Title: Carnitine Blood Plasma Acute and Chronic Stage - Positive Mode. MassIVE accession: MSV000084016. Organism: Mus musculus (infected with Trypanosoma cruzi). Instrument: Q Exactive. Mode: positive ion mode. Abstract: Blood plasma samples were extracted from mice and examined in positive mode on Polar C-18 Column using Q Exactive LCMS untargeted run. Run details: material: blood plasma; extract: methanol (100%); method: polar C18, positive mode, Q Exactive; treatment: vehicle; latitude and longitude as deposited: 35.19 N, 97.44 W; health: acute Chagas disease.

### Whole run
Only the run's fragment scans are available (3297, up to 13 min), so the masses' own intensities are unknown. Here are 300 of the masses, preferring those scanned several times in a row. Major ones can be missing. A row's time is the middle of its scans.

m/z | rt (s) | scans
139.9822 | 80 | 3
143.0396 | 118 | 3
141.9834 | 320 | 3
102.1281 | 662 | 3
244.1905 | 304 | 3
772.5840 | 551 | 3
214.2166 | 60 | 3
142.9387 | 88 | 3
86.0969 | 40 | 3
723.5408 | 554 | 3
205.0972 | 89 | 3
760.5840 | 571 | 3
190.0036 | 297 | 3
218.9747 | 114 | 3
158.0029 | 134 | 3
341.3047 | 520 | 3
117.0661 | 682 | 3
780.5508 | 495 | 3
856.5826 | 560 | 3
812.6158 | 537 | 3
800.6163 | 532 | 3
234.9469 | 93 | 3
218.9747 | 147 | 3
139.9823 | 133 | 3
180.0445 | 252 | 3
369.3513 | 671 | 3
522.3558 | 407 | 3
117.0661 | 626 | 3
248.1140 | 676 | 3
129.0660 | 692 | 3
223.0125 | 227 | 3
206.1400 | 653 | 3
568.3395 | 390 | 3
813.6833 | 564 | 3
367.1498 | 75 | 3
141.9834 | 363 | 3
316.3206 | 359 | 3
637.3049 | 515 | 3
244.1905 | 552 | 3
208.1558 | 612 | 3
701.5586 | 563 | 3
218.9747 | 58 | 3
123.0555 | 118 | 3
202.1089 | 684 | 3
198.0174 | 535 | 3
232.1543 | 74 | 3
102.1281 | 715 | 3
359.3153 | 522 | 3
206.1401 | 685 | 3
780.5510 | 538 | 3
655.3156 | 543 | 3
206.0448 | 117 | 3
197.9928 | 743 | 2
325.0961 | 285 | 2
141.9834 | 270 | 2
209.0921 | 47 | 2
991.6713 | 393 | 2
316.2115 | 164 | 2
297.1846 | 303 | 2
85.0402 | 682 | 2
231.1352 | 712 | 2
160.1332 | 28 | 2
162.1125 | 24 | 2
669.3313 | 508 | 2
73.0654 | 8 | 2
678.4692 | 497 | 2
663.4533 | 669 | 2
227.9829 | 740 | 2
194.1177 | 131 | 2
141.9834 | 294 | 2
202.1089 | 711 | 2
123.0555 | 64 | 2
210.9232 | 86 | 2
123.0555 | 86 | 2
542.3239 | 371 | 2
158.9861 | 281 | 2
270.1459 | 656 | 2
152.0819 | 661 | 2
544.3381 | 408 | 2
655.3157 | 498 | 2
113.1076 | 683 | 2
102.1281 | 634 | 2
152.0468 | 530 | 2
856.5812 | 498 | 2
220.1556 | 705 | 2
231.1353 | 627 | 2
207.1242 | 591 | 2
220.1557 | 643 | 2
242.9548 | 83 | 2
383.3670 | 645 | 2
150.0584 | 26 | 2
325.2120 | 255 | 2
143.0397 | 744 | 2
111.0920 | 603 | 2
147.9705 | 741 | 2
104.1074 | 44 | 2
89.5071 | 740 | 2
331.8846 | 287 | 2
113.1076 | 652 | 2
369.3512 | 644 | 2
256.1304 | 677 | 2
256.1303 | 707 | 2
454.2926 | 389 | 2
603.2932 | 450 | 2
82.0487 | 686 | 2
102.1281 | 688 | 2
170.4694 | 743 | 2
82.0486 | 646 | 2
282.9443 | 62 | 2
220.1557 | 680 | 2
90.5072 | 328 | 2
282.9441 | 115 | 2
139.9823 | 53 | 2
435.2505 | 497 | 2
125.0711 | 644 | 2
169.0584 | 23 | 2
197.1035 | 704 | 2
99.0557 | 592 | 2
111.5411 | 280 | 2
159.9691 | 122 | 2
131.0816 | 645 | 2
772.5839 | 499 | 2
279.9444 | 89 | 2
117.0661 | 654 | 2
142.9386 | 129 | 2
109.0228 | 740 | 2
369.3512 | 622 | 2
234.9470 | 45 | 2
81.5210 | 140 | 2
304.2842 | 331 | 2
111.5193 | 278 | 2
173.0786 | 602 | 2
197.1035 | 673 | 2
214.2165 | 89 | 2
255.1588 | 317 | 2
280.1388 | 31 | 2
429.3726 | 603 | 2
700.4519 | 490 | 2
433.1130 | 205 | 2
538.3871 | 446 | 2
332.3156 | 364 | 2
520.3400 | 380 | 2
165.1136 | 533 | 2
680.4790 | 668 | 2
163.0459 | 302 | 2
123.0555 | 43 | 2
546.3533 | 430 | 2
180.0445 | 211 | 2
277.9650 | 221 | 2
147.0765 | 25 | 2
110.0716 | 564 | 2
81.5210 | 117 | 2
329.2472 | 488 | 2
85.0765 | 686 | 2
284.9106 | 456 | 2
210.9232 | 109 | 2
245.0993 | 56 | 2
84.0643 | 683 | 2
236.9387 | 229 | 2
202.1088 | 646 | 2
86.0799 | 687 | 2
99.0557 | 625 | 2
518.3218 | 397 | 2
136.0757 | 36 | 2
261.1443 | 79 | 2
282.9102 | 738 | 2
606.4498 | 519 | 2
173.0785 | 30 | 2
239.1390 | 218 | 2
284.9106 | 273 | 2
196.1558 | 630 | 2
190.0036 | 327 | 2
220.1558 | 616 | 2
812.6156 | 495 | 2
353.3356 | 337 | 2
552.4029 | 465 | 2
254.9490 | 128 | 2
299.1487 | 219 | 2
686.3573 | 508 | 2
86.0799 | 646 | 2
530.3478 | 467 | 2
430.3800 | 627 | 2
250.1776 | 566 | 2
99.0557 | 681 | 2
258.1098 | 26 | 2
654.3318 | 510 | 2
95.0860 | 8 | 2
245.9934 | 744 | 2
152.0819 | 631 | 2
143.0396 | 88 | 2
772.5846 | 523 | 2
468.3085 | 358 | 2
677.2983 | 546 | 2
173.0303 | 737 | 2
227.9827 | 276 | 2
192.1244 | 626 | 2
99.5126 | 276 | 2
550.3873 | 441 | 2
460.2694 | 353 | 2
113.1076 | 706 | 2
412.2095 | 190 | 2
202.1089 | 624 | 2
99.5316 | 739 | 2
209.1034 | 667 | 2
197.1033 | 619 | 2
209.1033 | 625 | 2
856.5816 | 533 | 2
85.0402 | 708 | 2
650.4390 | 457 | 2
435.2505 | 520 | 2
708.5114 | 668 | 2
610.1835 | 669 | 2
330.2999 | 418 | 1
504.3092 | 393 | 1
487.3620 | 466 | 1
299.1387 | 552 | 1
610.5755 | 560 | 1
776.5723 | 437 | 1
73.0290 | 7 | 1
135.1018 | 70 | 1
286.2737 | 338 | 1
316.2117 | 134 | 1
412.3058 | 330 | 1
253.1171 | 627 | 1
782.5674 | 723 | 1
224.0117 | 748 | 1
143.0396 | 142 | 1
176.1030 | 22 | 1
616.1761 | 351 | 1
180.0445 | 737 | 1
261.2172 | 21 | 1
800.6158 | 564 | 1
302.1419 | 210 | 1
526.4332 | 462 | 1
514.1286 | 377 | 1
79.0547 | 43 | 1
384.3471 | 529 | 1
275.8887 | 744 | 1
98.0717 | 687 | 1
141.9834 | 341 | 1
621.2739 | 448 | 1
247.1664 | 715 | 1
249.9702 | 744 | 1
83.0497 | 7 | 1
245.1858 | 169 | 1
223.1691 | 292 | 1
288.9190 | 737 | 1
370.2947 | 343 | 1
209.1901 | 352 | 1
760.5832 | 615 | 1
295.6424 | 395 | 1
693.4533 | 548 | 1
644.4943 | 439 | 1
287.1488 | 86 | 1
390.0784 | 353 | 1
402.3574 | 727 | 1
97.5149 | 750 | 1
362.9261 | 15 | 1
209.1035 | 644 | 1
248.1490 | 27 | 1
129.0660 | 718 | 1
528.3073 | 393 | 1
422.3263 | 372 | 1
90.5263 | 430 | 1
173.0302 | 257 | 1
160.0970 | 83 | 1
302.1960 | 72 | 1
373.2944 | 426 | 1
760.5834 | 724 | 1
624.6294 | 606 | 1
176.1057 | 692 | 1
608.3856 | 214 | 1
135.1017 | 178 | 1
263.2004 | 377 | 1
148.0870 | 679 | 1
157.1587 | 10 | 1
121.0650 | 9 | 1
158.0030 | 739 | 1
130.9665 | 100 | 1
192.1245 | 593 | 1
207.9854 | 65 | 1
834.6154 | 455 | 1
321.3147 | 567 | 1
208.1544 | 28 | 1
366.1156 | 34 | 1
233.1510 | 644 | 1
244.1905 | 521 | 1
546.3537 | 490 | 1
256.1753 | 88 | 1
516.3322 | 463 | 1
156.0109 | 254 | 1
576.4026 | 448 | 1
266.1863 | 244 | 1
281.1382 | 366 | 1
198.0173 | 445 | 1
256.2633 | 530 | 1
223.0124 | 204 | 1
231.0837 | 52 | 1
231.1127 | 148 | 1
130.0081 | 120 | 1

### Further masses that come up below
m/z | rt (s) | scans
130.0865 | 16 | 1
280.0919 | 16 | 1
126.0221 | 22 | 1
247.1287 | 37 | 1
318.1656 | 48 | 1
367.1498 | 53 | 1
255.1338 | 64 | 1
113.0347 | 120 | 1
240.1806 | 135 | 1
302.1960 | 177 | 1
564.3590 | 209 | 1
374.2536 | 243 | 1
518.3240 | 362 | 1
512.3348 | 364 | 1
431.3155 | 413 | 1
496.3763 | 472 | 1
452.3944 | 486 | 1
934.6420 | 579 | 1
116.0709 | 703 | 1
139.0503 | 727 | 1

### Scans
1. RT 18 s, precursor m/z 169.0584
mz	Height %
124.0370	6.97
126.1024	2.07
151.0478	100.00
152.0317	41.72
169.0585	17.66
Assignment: C5H10N2O3, seen as [M+Na]+; assigned to Glutamine, NC(=O)CCC(N)C(=O)O. Class: Carboxylic acids and derivatives.
Candidates for C5H10N2O3 [M+Na]+, with the chance of each:
  Glutamine, NC(=O)CCC(N)C(=O)O, p=0.94
  none of these, p=0.06
Annotated peaks:
  m/z 169.0585 C5H10N2NaO3+ (precursor)
  m/z 152.0317 C5H7NNaO3+ loss of NH3
  m/z 151.0478 C5H8N2NaO2+ loss of H2O
  m/z 124.0370 C4H7NNaO2+ loss of CH3NO

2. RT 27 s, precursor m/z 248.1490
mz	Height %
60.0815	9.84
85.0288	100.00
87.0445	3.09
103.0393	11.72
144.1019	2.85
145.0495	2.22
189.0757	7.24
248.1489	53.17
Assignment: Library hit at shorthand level: CAR 4:0;O | C11H21NO5 | [M+H]+. Only the carbons, unsaturation and extra oxygens of the chain are known. Compound class: acylcarnitine.
Annotated peaks:
  m/z 248.1489 C11H22NO5+ (precursor)
  m/z 189.0757 C8H13O5+ loss of C3H9N
  m/z 144.1019 C7H14NO2+ loss of C4H8O3
  m/z 103.0393 C4H7O3+ loss of C7H15NO2
  m/z 85.0288 C4H5O2+ loss of C7H17NO3
  m/z 60.0815 C3H10N+ loss of C8H12O5

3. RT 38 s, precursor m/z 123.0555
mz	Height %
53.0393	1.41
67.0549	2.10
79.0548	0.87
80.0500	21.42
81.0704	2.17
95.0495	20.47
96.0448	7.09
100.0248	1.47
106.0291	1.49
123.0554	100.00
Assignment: Likely Nicotinamide, NC(=O)c1cccnc1 (C6H6N2O, [M+H]+). Class: Pyridines and derivatives.
Candidates for C6H6N2O [M+H]+, with the chance of each:
  Nicotinamide, NC(=O)c1cccnc1, p=0.84
  none of these, p=0.16
Annotated peaks:
  m/z 123.0554 C6H7N2O+ (precursor)
  m/z 106.0291 C6H4NO+ loss of NH3
  m/z 96.0448 C5H6NO+ loss of HCN
  m/z 80.0500 C5H6N+ loss of HNCO
  m/z 67.0549 C5H7+ loss of CN2O
  m/z 53.0393 C4H5+ loss of C2H2N2O

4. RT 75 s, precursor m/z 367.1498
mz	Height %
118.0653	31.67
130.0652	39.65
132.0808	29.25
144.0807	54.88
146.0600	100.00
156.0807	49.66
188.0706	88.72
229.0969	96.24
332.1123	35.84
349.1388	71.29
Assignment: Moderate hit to 1-beta-D-Glucopyranosyl-L-tryptophan, NC(Cc1cn(C2OC(CO)C(O)C(O)C2O)c2ccccc12)C(=O)O; C17H22N2O7 as [M+H]+. The formula is firmer than the structure. Belongs to Nucleoside and nucleotide analogues.
Annotated peaks:
  m/z 332.1123 C17H18NO6+ loss of H2O + NH3
  m/z 229.0969 C13H13N2O2+ loss of C4H10O5
  m/z 188.0706 C11H10NO2+ loss of C6H13NO5
  m/z 156.0807 C11H10N+
  m/z 146.0600 C9H8NO+
  m/z 144.0807 C10H10N+
  m/z 132.0808 C9H10N+
  m/z 130.0652 C9H8N+
  m/z 118.0653 C8H8N+

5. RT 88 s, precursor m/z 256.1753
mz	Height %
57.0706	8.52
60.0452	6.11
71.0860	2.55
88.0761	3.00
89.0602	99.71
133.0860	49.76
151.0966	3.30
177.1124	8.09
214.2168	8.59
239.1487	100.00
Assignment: Likely pentaethylene glycol, OCCOCCOCCOCCOCCO (C10H22O6, [M+NH4]+). Class: Organooxygen compounds.
Candidates for C10H22O6 [M+NH4]+, with the chance of each:
  pentaethylene glycol, OCCOCCOCCOCCOCCO, p=0.90
  none of these, p=0.10
Annotated peaks:
  m/z 239.1487 C10H23O6+ loss of NH3
  m/z 177.1124 C8H17O4+ (*CCOCCOCCOCCO)
  m/z 133.0860 C6H13O3+ (*CCOCCOCCO)
  m/z 89.0602 C4H9O2+ (*CCOCCO)
  m/z 57.0706 C4H9+

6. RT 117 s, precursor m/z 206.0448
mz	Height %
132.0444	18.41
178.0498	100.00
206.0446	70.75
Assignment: Likely xanthurenic acid, O=C(O)c1cc(O)c2cccc(O)c2n1 (C10H7NO4, [M+H]+). Class: Quinolines and derivatives.
Candidates for C10H7NO4 [M+H]+, with the chance of each:
  xanthurenic acid, O=C(O)c1cc(O)c2cccc(O)c2n1, p=0.72
  6-hydroxykynurenic acid, O=C(O)c1cc(=O)c2cc(O)ccc2[nH]1, p=0.04
  none of these, p=0.24
Annotated peaks:
  m/z 206.0446 C10H8NO4+ (precursor)
  m/z 178.0498 C9H8NO3+ loss of CO
  m/z 132.0444 C8H6NO+ loss of C2H2O3

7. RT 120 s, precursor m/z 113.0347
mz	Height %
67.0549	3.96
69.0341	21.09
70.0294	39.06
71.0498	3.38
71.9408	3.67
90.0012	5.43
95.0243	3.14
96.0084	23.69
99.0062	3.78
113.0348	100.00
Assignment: Likely Uracil, O=c1cc[nH]c(=O)[nH]1 (C4H4N2O2, [M+H]+). Class: Diazines.
Candidates for C4H4N2O2 [M+H]+, with the chance of each:
  Uracil, O=c1cc[nH]c(=O)[nH]1, p=0.79
  none of these, p=0.21
Annotated peaks:
  m/z 113.0348 C4H5N2O2+ (precursor)
  m/z 96.0084 C4H2NO2+ loss of NH3
  m/z 95.0243 C4H3N2O+ loss of H2O
  m/z 70.0294 C3H4NO+ loss of HNCO

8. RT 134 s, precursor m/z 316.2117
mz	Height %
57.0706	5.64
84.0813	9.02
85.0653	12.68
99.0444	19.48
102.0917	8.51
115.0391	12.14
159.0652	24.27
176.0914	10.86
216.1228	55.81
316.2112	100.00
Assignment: Tentatively COC(=O)CCC(=O)OCCN1C(C)(C)CC(O)CC1(C)C (C16H29NO5, [M+H]+).
Candidates for C16H29NO5 [M+H]+, with the chance of each:
  COC(=O)CCC(=O)OCCN1C(C)(C)CC(O)CC1(C)C, p=0.63
  C=C(CC(=O)OC)OOCCN1C(C)(C)CC(O)CC1(C)C, p=0.06
  COC(=O)CCC(=O)OCCN1C(C)(C)CCC(O)C1(C)C, p=0.03
  none of these, p=0.28
Annotated peaks:
  m/z 316.2112 C16H30NO5+ (precursor)
  m/z 216.1228 C10H18NO4+ loss of C6H12O
  m/z 176.0914 C7H14NO4+ loss of C9H16O
  m/z 159.0652 C7H11O4+ loss of C9H19NO
  m/z 115.0391 C5H7O3+
  m/z 102.0917 C5H12NO+
  m/z 99.0444 C5H7O2+
  m/z 85.0653 C5H9O+
  m/z 84.0813 C5H10N+
  m/z 57.0706 C4H9+

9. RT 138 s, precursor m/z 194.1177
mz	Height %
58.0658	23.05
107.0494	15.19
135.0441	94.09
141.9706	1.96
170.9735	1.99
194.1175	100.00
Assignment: Tentatively (4-carboxyphenyl)methyl-trimethylazanium, C[N+](C)(C)Cc1ccc(C(=O)O)cc1 or a related isomer (C11H16NO2, [M]+).
Candidates for C11H16NO2 [M]+, with the chance of each:
  (4-carboxyphenyl)methyl-trimethylazanium, C[N+](C)(C)Cc1ccc(C(=O)O)cc1, p=0.48
  (3-carboxyphenyl)methyl-trimethylazanium, C[N+](C)(C)Cc1cccc(C(=O)O)c1, p=0.06
  none of these, p=0.46
Annotated peaks:
  m/z 194.1175 C11H16NO2+ (precursor)
  m/z 135.0441 C8H7O2+ loss of C3H9N
  m/z 107.0494 C7H7O+ loss of C4H9NO
  m/z 58.0658 C3H8N+ loss of C8H8O2

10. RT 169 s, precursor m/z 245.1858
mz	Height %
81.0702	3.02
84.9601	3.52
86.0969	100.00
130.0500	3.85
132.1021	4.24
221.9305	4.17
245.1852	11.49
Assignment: Tentatively Leucylleucine, CC(C)CC(N)C(=O)NC(CC(C)C)C(=O)O or a related isomer (C12H24N2O3, [M+H]+). Class: Carboxylic acids and derivatives.
Candidates for C12H24N2O3 [M+H]+, with the chance of each:
  Leucylleucine, CC(C)CC(N)C(=O)NC(CC(C)C)C(=O)O, p=0.10
  Isoleucylisoleucine, CCC(C)C(N)C(=O)NC(C(=O)O)C(C)CC, p=0.05
  H-Leu-Ile-OH, CCC(C)C(NC(=O)C(N)CC(C)C)C(=O)O, p=0.04
  none of these, p=0.81
Annotated peaks:
  m/z 245.1852 C12H25N2O3+ (precursor)
  m/z 132.1021 C6H14NO2+ loss of C6H11NO
  m/z 86.0969 C5H12N+ loss of C7H13NO3

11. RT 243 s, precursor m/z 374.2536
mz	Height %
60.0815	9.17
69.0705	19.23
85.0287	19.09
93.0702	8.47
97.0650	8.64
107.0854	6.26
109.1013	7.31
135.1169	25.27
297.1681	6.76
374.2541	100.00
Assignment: [M+H]+ of CAR 12:1;O2, C19H35NO6 (rule-based lipid annotation). Only the carbons, unsaturation and extra oxygens of the chain are known.
Annotated peaks:
  m/z 374.2541 C19H36NO6+ (precursor)
  m/z 135.1169 C10H15+
  m/z 109.1013 C8H13+
  m/z 107.0854 C8H11+
  m/z 97.0650 C6H9O+
  m/z 93.0702 C7H9+
  m/z 85.0287 C4H5O2+
  m/z 69.0705 C5H9+
  m/z 60.0815 C3H10N+

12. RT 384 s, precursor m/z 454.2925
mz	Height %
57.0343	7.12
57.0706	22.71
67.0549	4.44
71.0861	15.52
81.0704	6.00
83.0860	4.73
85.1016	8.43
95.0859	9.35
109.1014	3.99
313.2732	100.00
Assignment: Lipid: LPE 16:0 (C21H44NO7P, [M+H]+).
Annotated peaks:
  m/z 313.2732 C19H37O3+ loss of C2H8NO4P
  m/z 95.0859 C7H11+
  m/z 85.1016 C6H13+
  m/z 83.0860 C6H11+
  m/z 81.0704 C6H9+
  m/z 71.0861 C5H11+
  m/z 67.0549 C5H7+
  m/z 57.0706 C4H9+
  m/z 57.0343 C3H5O+

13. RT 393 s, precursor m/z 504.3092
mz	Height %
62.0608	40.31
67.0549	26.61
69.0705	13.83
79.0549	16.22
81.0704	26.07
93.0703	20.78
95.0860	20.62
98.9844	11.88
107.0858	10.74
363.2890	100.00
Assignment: Fragments are those of a lysophosphatidylethanolamine. Mass fits LPE 20:3, C25H46NO7P, as [M+H]+. The chain is known only by its carbons and double bonds.
Annotated peaks:
  m/z 363.2890 C23H39O3+ loss of C2H8NO4P
  m/z 107.0858 C8H11+
  m/z 98.9844 H4O4P+
  m/z 95.0860 C7H11+
  m/z 93.0703 C7H9+
  m/z 81.0704 C6H9+
  m/z 79.0549 C6H7+
  m/z 69.0705 C5H9+
  m/z 67.0549 C5H7+
  m/z 62.0608 C2H8NO+

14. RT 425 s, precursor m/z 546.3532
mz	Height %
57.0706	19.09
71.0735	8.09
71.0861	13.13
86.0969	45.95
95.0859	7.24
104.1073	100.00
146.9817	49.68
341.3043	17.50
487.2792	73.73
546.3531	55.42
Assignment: Level 3: C26H54NO7P | [M+Na]+ | LPC 18:0 or isomer. Compound class: lysophosphatidylcholine.
Annotated peaks:
  m/z 546.3531 C26H54NNaO7P+ (precursor)
  m/z 487.2792 C23H45NaO7P+ loss of C3H9N
  m/z 146.9817 C2H5NaO4P+
  m/z 104.1073 C5H14NO+
  m/z 95.0859 C7H11+
  m/z 86.0969 C5H12N+

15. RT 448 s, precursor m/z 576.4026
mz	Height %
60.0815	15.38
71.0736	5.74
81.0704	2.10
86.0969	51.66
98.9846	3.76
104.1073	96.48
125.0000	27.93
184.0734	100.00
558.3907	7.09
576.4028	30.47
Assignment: Lipid: LPC 22:2 (C30H58NO7P, [M+H]+).
Annotated peaks:
  m/z 576.4028 C30H59NO7P+ (precursor)
  m/z 184.0734 C5H15NO4P+
  m/z 125.0000 C2H6O4P+
  m/z 104.1073 C5H14NO+
  m/z 86.0969 C5H12N+
  m/z 60.0815 C3H10N+

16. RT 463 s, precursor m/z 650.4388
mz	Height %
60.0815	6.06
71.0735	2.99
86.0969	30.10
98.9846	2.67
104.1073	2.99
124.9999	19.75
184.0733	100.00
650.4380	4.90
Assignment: Probably PC 25:1;O, C33H65NO9P, as [M]+.
Annotated peaks:
  m/z 650.4380 C33H65NO9P+ (precursor)
  m/z 184.0733 C5H15NO4P+
  m/z 124.9999 C2H6O4P+
  m/z 86.0969 C5H12N+
  m/z 60.0815 C3H10N+

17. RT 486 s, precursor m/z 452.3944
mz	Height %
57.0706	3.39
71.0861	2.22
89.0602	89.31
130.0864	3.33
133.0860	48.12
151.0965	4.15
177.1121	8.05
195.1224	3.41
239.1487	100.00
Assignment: Likely CCCCCCCCCCCCCCOCCOCCOCCOCCOCCO or a close isomer (C24H50O6, [M+NH4]+). Class: Organooxygen compounds.
Annotated peaks:
  m/z 239.1487 C10H23O6+
  m/z 151.0965 C6H15O4+

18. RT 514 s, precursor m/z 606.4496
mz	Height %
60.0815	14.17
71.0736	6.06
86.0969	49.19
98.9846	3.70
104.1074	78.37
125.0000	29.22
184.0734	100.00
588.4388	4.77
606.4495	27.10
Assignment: Level 3: LPC 24:1 | C32H64NO7P | [M+H]+. The chain is known only by its carbons and double bonds.
Annotated peaks:
  m/z 606.4495 C32H65NO7P+ (precursor)
  m/z 588.4388 C32H63NO6P+ loss of H2O
  m/z 184.0734 C5H15NO4P+
  m/z 125.0000 C2H6O4P+
  m/z 104.1074 C5H14NO+
  m/z 86.0969 C5H12N+
  m/z 60.0815 C3H10N+

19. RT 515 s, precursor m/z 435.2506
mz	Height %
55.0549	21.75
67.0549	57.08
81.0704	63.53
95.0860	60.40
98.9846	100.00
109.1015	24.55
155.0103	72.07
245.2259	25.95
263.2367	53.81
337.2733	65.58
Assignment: Tentatively the lipid LPA 18:2 (C21H39O7P, [M+H]+).
Annotated peaks:
  m/z 337.2733 C21H37O3+ loss of H3PO4
  m/z 263.2367 C18H31O+ loss of C3H9O6P
  m/z 155.0103 C3H8O5P+
  m/z 109.1015 C8H13+
  m/z 98.9846 H4O4P+
  m/z 95.0860 C7H11+
  m/z 81.0704 C6H9+
  m/z 67.0549 C5H7+
  m/z 55.0549 C4H7+

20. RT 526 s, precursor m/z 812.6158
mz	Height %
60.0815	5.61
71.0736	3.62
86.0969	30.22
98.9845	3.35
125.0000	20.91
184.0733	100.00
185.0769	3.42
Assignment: Lipid: PC 38:3 (C46H86NO8P, [M+H]+).
Annotated peaks:
  m/z 184.0733 C5H15NO4P+
  m/z 125.0000 C2H6O4P+
  m/z 86.0969 C5H12N+
  m/z 60.0815 C3H10N+

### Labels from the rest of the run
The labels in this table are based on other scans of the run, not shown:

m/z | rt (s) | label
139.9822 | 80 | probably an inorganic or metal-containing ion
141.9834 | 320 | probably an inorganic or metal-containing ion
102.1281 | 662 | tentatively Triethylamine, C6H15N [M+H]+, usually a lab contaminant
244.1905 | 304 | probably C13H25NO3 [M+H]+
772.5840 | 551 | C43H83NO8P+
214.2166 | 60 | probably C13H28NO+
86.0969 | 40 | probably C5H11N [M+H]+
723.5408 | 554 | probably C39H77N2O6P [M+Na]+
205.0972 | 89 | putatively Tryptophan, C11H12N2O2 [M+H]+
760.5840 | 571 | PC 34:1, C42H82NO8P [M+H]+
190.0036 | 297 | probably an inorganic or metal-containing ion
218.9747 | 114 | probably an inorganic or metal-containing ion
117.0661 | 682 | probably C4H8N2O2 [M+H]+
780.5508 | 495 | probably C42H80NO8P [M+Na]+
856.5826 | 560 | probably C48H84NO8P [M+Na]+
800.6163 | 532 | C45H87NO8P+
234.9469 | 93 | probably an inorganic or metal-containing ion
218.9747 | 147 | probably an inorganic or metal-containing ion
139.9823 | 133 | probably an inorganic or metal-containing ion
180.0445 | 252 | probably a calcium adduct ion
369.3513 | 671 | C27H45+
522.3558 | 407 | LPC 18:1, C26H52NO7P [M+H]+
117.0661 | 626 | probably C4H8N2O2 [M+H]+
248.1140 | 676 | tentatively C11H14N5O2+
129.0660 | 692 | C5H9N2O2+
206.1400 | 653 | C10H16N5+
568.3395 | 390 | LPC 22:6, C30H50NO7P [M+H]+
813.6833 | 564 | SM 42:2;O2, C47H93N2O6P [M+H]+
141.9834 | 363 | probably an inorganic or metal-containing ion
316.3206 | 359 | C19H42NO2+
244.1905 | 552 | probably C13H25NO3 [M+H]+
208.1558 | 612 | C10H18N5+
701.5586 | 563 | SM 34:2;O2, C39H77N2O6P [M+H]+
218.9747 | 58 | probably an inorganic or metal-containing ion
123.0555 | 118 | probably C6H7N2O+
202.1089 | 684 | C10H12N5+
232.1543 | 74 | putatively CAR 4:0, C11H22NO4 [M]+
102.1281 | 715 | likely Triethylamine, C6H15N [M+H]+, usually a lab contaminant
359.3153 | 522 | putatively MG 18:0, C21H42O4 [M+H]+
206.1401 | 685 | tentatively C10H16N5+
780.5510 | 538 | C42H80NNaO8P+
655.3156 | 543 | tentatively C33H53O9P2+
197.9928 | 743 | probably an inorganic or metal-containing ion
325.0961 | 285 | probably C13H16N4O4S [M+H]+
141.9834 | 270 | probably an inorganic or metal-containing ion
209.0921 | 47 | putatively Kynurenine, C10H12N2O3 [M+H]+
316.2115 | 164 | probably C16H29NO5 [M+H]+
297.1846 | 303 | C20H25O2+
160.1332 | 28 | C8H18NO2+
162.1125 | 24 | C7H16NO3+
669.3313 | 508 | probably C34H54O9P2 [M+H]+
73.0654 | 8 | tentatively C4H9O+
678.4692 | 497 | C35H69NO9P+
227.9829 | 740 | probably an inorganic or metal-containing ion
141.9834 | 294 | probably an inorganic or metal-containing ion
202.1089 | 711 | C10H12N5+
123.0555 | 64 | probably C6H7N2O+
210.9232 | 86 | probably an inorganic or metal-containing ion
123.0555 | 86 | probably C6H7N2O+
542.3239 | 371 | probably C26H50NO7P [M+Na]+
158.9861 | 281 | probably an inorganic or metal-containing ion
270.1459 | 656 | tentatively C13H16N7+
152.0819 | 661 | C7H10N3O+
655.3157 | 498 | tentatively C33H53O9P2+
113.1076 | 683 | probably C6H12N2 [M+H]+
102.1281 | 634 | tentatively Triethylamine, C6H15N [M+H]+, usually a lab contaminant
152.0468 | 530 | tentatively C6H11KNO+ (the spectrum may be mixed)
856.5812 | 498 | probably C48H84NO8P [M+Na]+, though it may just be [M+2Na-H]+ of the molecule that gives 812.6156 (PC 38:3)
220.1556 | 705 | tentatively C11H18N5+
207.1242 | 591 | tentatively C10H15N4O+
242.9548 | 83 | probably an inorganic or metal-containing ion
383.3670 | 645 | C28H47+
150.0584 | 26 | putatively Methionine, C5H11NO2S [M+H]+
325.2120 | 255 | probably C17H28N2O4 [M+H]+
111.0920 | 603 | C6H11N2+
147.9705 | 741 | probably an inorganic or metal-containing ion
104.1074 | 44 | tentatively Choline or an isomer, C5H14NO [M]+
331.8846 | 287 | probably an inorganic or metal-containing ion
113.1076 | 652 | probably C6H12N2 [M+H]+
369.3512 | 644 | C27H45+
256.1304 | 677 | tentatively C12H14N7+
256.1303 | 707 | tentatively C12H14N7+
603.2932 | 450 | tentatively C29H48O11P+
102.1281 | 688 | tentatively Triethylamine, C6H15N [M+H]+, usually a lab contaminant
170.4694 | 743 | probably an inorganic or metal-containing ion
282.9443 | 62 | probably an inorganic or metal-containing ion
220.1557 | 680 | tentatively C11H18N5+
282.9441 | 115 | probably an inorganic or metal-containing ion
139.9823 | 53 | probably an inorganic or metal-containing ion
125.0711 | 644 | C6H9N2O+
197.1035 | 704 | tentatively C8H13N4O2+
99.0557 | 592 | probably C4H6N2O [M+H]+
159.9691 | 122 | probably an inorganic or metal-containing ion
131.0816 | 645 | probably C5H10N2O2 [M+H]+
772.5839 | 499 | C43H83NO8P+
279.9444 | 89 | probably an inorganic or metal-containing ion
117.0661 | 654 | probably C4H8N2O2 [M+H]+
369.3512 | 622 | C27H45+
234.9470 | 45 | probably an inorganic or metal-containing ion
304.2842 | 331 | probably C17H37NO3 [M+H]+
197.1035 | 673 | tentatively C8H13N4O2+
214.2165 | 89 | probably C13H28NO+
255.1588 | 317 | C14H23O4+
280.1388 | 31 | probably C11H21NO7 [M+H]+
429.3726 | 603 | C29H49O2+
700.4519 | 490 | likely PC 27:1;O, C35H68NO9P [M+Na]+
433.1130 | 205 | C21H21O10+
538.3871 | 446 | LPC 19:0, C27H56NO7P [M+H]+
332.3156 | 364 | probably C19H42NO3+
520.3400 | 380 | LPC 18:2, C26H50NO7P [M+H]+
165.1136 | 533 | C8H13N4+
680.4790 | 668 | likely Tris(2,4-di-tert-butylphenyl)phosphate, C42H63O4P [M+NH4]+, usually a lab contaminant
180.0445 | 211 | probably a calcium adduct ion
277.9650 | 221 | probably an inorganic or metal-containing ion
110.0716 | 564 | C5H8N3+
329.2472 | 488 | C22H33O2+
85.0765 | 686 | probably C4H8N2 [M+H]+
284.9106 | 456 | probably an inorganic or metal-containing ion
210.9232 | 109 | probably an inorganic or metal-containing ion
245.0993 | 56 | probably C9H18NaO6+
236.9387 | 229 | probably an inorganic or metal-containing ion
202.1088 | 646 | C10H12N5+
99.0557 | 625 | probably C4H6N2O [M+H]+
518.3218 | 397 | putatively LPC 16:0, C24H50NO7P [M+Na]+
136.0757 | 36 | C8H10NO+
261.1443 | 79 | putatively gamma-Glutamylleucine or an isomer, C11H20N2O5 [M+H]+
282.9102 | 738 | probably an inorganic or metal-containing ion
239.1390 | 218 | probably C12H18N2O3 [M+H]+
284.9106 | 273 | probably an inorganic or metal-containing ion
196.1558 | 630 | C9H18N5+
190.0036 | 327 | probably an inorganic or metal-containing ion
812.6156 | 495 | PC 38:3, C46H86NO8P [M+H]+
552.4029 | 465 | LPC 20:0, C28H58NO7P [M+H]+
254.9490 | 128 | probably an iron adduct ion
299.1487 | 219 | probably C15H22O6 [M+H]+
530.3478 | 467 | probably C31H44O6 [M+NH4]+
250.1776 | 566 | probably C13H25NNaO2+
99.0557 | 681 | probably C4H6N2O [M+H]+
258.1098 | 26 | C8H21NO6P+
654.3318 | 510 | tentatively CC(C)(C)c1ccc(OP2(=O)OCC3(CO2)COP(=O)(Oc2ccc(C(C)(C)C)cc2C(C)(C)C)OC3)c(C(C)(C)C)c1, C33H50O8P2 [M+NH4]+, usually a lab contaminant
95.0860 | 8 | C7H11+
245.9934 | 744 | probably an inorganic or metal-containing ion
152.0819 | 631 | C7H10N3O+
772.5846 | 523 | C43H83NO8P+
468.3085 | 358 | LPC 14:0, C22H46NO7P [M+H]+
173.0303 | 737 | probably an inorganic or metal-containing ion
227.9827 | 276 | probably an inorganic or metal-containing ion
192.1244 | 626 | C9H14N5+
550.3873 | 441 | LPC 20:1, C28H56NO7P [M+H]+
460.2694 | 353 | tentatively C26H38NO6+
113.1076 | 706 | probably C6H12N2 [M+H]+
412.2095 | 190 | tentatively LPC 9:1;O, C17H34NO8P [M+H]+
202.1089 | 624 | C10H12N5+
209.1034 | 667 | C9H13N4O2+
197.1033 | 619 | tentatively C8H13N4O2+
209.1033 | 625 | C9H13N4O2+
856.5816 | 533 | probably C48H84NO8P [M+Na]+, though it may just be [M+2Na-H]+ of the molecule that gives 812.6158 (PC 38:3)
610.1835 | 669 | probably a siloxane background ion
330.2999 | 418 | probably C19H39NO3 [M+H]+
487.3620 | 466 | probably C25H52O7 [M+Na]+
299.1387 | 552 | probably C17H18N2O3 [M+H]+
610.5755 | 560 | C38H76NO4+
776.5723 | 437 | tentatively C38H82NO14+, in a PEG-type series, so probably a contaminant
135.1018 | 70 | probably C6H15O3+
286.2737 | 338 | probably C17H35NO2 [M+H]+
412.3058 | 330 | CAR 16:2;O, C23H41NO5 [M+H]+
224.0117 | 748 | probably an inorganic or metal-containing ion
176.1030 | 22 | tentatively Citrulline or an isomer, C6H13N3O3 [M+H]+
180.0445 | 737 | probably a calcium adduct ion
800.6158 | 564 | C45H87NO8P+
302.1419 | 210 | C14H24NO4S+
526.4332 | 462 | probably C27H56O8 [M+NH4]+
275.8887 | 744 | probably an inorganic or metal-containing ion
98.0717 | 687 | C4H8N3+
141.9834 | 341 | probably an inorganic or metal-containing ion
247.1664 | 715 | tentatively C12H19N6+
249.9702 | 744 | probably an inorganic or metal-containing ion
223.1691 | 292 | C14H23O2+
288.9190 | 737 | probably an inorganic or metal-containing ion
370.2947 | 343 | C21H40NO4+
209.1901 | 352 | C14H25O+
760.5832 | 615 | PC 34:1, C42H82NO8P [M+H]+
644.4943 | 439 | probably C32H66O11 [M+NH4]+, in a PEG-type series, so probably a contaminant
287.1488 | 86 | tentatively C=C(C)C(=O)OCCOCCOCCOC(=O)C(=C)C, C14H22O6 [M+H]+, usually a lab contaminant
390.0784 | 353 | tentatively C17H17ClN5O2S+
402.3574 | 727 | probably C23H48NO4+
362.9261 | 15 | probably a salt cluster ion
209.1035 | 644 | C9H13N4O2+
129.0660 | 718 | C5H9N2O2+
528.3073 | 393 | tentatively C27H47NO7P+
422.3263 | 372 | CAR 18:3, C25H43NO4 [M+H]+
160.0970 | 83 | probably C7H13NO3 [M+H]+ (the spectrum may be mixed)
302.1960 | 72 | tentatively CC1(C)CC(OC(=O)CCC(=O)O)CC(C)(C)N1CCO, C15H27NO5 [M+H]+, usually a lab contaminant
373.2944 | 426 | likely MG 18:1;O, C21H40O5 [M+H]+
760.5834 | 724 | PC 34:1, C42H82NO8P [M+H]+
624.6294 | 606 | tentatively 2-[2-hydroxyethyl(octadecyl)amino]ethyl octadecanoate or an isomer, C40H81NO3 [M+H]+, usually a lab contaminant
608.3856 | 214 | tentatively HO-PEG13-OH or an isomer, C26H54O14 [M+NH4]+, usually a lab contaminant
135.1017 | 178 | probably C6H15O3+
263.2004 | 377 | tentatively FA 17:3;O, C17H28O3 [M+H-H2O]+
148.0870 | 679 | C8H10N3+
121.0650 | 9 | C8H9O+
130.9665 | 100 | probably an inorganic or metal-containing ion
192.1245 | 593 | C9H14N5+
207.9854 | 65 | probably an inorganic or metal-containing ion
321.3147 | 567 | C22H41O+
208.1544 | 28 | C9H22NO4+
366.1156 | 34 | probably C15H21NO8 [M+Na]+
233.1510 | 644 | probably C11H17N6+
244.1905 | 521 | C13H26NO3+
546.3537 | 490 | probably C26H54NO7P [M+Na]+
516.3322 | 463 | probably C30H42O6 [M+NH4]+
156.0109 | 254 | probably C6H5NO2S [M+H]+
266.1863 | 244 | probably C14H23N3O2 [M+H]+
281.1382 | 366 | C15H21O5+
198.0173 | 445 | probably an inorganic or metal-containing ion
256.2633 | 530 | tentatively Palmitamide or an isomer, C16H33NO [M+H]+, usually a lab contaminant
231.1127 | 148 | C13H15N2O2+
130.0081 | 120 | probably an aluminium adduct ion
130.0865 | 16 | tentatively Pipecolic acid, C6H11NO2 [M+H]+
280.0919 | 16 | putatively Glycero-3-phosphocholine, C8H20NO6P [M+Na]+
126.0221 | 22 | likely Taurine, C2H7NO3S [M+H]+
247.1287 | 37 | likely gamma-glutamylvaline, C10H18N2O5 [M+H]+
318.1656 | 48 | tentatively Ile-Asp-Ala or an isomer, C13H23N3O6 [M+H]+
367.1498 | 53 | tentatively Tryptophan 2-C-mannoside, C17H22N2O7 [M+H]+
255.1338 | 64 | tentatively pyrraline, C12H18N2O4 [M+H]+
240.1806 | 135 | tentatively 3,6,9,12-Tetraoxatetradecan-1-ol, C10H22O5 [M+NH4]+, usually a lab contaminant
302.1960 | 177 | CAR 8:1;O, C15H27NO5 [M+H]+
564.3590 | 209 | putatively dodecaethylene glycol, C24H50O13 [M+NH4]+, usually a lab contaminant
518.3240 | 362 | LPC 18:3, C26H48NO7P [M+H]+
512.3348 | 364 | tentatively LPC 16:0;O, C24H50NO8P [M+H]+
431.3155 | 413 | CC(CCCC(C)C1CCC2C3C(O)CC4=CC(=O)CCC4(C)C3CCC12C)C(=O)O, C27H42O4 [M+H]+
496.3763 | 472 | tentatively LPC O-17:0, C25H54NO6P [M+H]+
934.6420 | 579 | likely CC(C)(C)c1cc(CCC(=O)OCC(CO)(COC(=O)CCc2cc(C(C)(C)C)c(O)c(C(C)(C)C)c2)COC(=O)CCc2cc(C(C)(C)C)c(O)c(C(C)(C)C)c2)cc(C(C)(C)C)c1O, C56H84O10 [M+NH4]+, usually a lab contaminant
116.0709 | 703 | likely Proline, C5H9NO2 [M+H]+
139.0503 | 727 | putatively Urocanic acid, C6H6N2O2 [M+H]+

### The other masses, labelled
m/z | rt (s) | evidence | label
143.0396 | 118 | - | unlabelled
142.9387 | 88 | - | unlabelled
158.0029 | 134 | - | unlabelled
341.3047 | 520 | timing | probably [M+H-H2O]+ of the molecule that gives 359.3153 (putatively MG 18:0)
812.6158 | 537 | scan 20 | PC 38:3, C46H86NO8P [M+H]+
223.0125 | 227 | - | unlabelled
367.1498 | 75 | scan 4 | tentatively 1-beta-D-Glucopyranosyl-L-tryptophan or an isomer, C17H22N2O7 [M+H]+
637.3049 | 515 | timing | probably [M+H]+ of the molecule that gives 654.3318 (C33H50O8P2), usually a lab contaminant
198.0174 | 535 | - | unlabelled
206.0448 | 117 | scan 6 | likely xanthurenic acid, C10H7NO4 [M+H]+
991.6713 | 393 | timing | probably [2M+H]+ of the molecule that gives 518.3218 (putatively LPC 16:0)
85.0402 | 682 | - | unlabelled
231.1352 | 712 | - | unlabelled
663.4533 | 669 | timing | probably [M+H]+ of the molecule that gives 680.4790 (likely Tris(2,4-di-tert-butylphenyl)phosphate), usually a lab contaminant
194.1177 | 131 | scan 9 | tentatively (4-carboxyphenyl)methyl-trimethylazanium or an isomer, C11H16NO2 [M]+, usually a lab contaminant
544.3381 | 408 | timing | probably [M+Na]+ of the molecule that gives 522.3558 (LPC 18:1)
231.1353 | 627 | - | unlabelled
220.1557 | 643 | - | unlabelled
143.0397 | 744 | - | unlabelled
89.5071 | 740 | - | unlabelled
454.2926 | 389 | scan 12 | LPE 16:0, C21H44NO7P [M+H]+
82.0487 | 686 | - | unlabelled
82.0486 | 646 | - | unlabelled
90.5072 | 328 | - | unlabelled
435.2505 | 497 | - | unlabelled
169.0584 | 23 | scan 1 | Glutamine, C5H10N2O3 [M+Na]+
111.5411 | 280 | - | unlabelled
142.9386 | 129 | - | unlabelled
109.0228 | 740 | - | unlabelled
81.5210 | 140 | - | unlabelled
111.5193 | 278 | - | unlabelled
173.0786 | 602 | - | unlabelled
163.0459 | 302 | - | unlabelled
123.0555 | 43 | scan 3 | likely Nicotinamide, C6H6N2O [M+H]+
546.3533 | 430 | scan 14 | tentatively LPC 18:0 or an isomer, C26H54NO7P [M+Na]+
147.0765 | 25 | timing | probably [M+H]+ of the molecule that gives 169.0584 (Glutamine)
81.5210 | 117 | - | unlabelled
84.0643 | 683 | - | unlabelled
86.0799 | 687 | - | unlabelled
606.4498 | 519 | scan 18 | LPC 24:1, C32H64NO7P [M+H]+
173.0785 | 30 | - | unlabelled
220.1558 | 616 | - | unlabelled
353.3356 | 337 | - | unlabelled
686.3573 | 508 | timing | probably [M+NH4]+ of the molecule that gives 669.3313 (C34H54O9P2)
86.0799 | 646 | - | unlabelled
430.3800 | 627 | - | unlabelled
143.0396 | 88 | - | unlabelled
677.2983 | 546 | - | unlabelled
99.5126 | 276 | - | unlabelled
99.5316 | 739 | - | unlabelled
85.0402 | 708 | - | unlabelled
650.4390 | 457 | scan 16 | likely PC 25:1;O, C33H65NO9P [M]+
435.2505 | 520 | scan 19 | tentatively LPA 18:2, C21H39O7P [M+H]+
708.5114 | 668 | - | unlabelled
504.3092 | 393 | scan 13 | LPE 20:3, C25H46NO7P [M+H]+
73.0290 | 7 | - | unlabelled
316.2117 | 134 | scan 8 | tentatively COC(=O)CCC(=O)OCCN1C(C)(C)CC(O)CC1(C)C, C16H29NO5 [M+H]+, usually a lab contaminant
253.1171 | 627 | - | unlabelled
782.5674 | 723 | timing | probably [M+Na]+ of the molecule that gives 760.5834 (PC 34:1)
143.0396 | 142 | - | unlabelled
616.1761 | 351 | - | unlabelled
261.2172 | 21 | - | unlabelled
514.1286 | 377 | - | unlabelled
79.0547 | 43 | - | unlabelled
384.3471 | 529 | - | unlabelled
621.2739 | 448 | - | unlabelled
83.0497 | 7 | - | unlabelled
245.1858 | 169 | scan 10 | tentatively Leucylleucine or an isomer, C12H24N2O3 [M+H]+
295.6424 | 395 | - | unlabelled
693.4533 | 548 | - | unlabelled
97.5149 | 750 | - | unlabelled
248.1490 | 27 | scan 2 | putatively CAR 4:0;O, C11H21NO5 [M+H]+
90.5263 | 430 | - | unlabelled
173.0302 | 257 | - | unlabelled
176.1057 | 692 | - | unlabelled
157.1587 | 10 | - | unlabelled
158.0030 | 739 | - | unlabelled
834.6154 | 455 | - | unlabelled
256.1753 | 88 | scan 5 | likely pentaethylene glycol, C10H22O6 [M+NH4]+, usually a lab contaminant
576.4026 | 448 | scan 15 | LPC 22:2, C30H58NO7P [M+H]+
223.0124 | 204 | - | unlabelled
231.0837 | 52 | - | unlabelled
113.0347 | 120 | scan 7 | likely Uracil, C4H4N2O2 [M+H]+
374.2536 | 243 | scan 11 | CAR 12:1;O2, C19H35NO6 [M+H]+
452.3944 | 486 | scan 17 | likely CCCCCCCCCCCCCCOCCOCCOCCOCCOCCO or an isomer, C24H50O6 [M+NH4]+, usually a lab contaminant

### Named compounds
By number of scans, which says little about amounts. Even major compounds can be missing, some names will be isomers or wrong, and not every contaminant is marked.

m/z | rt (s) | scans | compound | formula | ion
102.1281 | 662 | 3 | tentatively Triethylamine, usually a lab contaminant | C6H15N | [M+H]+
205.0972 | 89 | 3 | putatively Tryptophan | C11H12N2O2 | [M+H]+
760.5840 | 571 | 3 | PC 34:1 | C42H82NO8P | [M+H]+
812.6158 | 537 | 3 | PC 38:3 | C46H86NO8P | [M+H]+
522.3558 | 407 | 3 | LPC 18:1 | C26H52NO7P | [M+H]+
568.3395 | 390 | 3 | LPC 22:6 | C30H50NO7P | [M+H]+
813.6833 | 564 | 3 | SM 42:2;O2 | C47H93N2O6P | [M+H]+
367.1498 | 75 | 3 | tentatively 1-beta-D-Glucopyranosyl-L-tryptophan or an isomer | C17H22N2O7 | [M+H]+
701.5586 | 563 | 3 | SM 34:2;O2 | C39H77N2O6P | [M+H]+
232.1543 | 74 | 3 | putatively CAR 4:0 | C11H22NO4 | [M]+
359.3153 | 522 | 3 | putatively MG 18:0 | C21H42O4 | [M+H]+
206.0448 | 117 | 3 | likely xanthurenic acid | C10H7NO4 | [M+H]+
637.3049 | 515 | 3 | tentatively CC(C)(C)c1ccc(OP2(=O)OCC3(CO2)COP(=O)(Oc2ccc(C(C)(C)C)cc2C(C)(C)C)OC3)c(C(C)(C)C)c1, usually a lab contaminant | C33H50O8P2 | probably [M+H]+
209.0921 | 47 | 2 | putatively Kynurenine | C10H12N2O3 | [M+H]+
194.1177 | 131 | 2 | tentatively (4-carboxyphenyl)methyl-trimethylazanium or an isomer, usually a lab contaminant | C11H16NO2 | [M]+
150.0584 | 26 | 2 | putatively Methionine | C5H11NO2S | [M+H]+
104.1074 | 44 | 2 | tentatively Choline or an isomer | C5H14NO | [M]+
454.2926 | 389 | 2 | LPE 16:0 | C21H44NO7P | [M+H]+
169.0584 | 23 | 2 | Glutamine | C5H10N2O3 | [M+Na]+
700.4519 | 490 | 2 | likely PC 27:1;O | C35H68NO9P | [M+Na]+
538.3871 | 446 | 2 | LPC 19:0 | C27H56NO7P | [M+H]+
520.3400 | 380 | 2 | LPC 18:2 | C26H50NO7P | [M+H]+
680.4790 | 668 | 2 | likely Tris(2,4-di-tert-butylphenyl)phosphate, usually a lab contaminant | C42H63O4P | [M+NH4]+
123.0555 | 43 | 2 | likely Nicotinamide | C6H6N2O | [M+H]+
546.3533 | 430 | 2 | tentatively LPC 18:0 or an isomer | C26H54NO7P | [M+Na]+
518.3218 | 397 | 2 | putatively LPC 16:0 | C24H50NO7P | [M+Na]+
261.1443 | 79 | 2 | putatively gamma-Glutamylleucine or an isomer | C11H20N2O5 | [M+H]+
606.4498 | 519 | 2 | LPC 24:1 | C32H64NO7P | [M+H]+
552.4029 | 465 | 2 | LPC 20:0 | C28H58NO7P | [M+H]+
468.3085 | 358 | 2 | LPC 14:0 | C22H46NO7P | [M+H]+
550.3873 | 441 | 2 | LPC 20:1 | C28H56NO7P | [M+H]+
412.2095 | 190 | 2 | tentatively LPC 9:1;O | C17H34NO8P | [M+H]+
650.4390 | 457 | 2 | likely PC 25:1;O | C33H65NO9P | [M]+
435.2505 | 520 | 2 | tentatively LPA 18:2 | C21H39O7P | [M+H]+
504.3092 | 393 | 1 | LPE 20:3 | C25H46NO7P | [M+H]+
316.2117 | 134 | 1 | tentatively COC(=O)CCC(=O)OCCN1C(C)(C)CC(O)CC1(C)C, usually a lab contaminant | C16H29NO5 | [M+H]+
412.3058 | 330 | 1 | CAR 16:2;O | C23H41NO5 | [M+H]+
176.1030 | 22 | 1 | tentatively Citrulline or an isomer | C6H13N3O3 | [M+H]+
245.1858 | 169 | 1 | tentatively Leucylleucine or an isomer | C12H24N2O3 | [M+H]+
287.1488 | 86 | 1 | tentatively C=C(C)C(=O)OCCOCCOCCOC(=O)C(=C)C, usually a lab contaminant | C14H22O6 | [M+H]+
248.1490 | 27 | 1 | putatively CAR 4:0;O | C11H21NO5 | [M+H]+
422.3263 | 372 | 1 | CAR 18:3 | C25H43NO4 | [M+H]+
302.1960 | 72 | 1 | tentatively CC1(C)CC(OC(=O)CCC(=O)O)CC(C)(C)N1CCO, usually a lab contaminant | C15H27NO5 | [M+H]+
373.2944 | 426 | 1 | likely MG 18:1;O | C21H40O5 | [M+H]+
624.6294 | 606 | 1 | tentatively 2-[2-hydroxyethyl(octadecyl)amino]ethyl octadecanoate or an isomer, usually a lab contaminant | C40H81NO3 | [M+H]+
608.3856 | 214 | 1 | tentatively HO-PEG13-OH or an isomer, usually a lab contaminant | C26H54O14 | [M+NH4]+
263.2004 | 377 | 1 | tentatively FA 17:3;O | C17H28O3 | [M+H-H2O]+
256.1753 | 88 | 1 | likely pentaethylene glycol, usually a lab contaminant | C10H22O6 | [M+NH4]+
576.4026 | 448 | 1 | LPC 22:2 | C30H58NO7P | [M+H]+
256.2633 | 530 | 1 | tentatively Palmitamide or an isomer, usually a lab contaminant | C16H33NO | [M+H]+
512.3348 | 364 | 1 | tentatively LPC 16:0;O | C24H50NO8P | [M+H]+
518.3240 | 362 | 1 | LPC 18:3 | C26H48NO7P | [M+H]+
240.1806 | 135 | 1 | tentatively 3,6,9,12-Tetraoxatetradecan-1-ol, usually a lab contaminant | C10H22O5 | [M+NH4]+
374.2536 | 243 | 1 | CAR 12:1;O2 | C19H35NO6 | [M+H]+
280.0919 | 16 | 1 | putatively Glycero-3-phosphocholine | C8H20NO6P | [M+Na]+
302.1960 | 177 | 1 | CAR 8:1;O | C15H27NO5 | [M+H]+
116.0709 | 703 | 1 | likely Proline | C5H9NO2 | [M+H]+
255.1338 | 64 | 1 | tentatively pyrraline | C12H18N2O4 | [M+H]+
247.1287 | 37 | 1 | likely gamma-glutamylvaline | C10H18N2O5 | [M+H]+
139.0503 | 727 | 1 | putatively Urocanic acid | C6H6N2O2 | [M+H]+
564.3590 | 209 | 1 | putatively dodecaethylene glycol, usually a lab contaminant | C24H50O13 | [M+NH4]+
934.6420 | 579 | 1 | likely CC(C)(C)c1cc(CCC(=O)OCC(CO)(COC(=O)CCc2cc(C(C)(C)C)c(O)c(C(C)(C)C)c2)COC(=O)CCc2cc(C(C)(C)C)c(O)c(C(C)(C)C)c2)cc(C(C)(C)C)c1O, usually a lab contaminant | C56H84O10 | [M+NH4]+
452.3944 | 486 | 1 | likely CCCCCCCCCCCCCCOCCOCCOCCOCCOCCO or an isomer, usually a lab contaminant | C24H50O6 | [M+NH4]+
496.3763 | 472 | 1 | tentatively LPC O-17:0 | C25H54NO6P | [M+H]+
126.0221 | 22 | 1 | likely Taurine | C2H7NO3S | [M+H]+
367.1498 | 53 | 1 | tentatively Tryptophan 2-C-mannoside | C17H22N2O7 | [M+H]+
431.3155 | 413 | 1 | CC(CCCC(C)C1CCC2C3C(O)CC4=CC(=O)CCC4(C)C3CCC12C)C(=O)O | C27H42O4 | [M+H]+
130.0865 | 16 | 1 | tentatively Pipecolic acid | C6H11NO2 | [M+H]+
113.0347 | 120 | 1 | likely Uracil | C4H4N2O2 | [M+H]+
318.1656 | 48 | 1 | tentatively Ile-Asp-Ala or an isomer | C13H23N3O6 | [M+H]+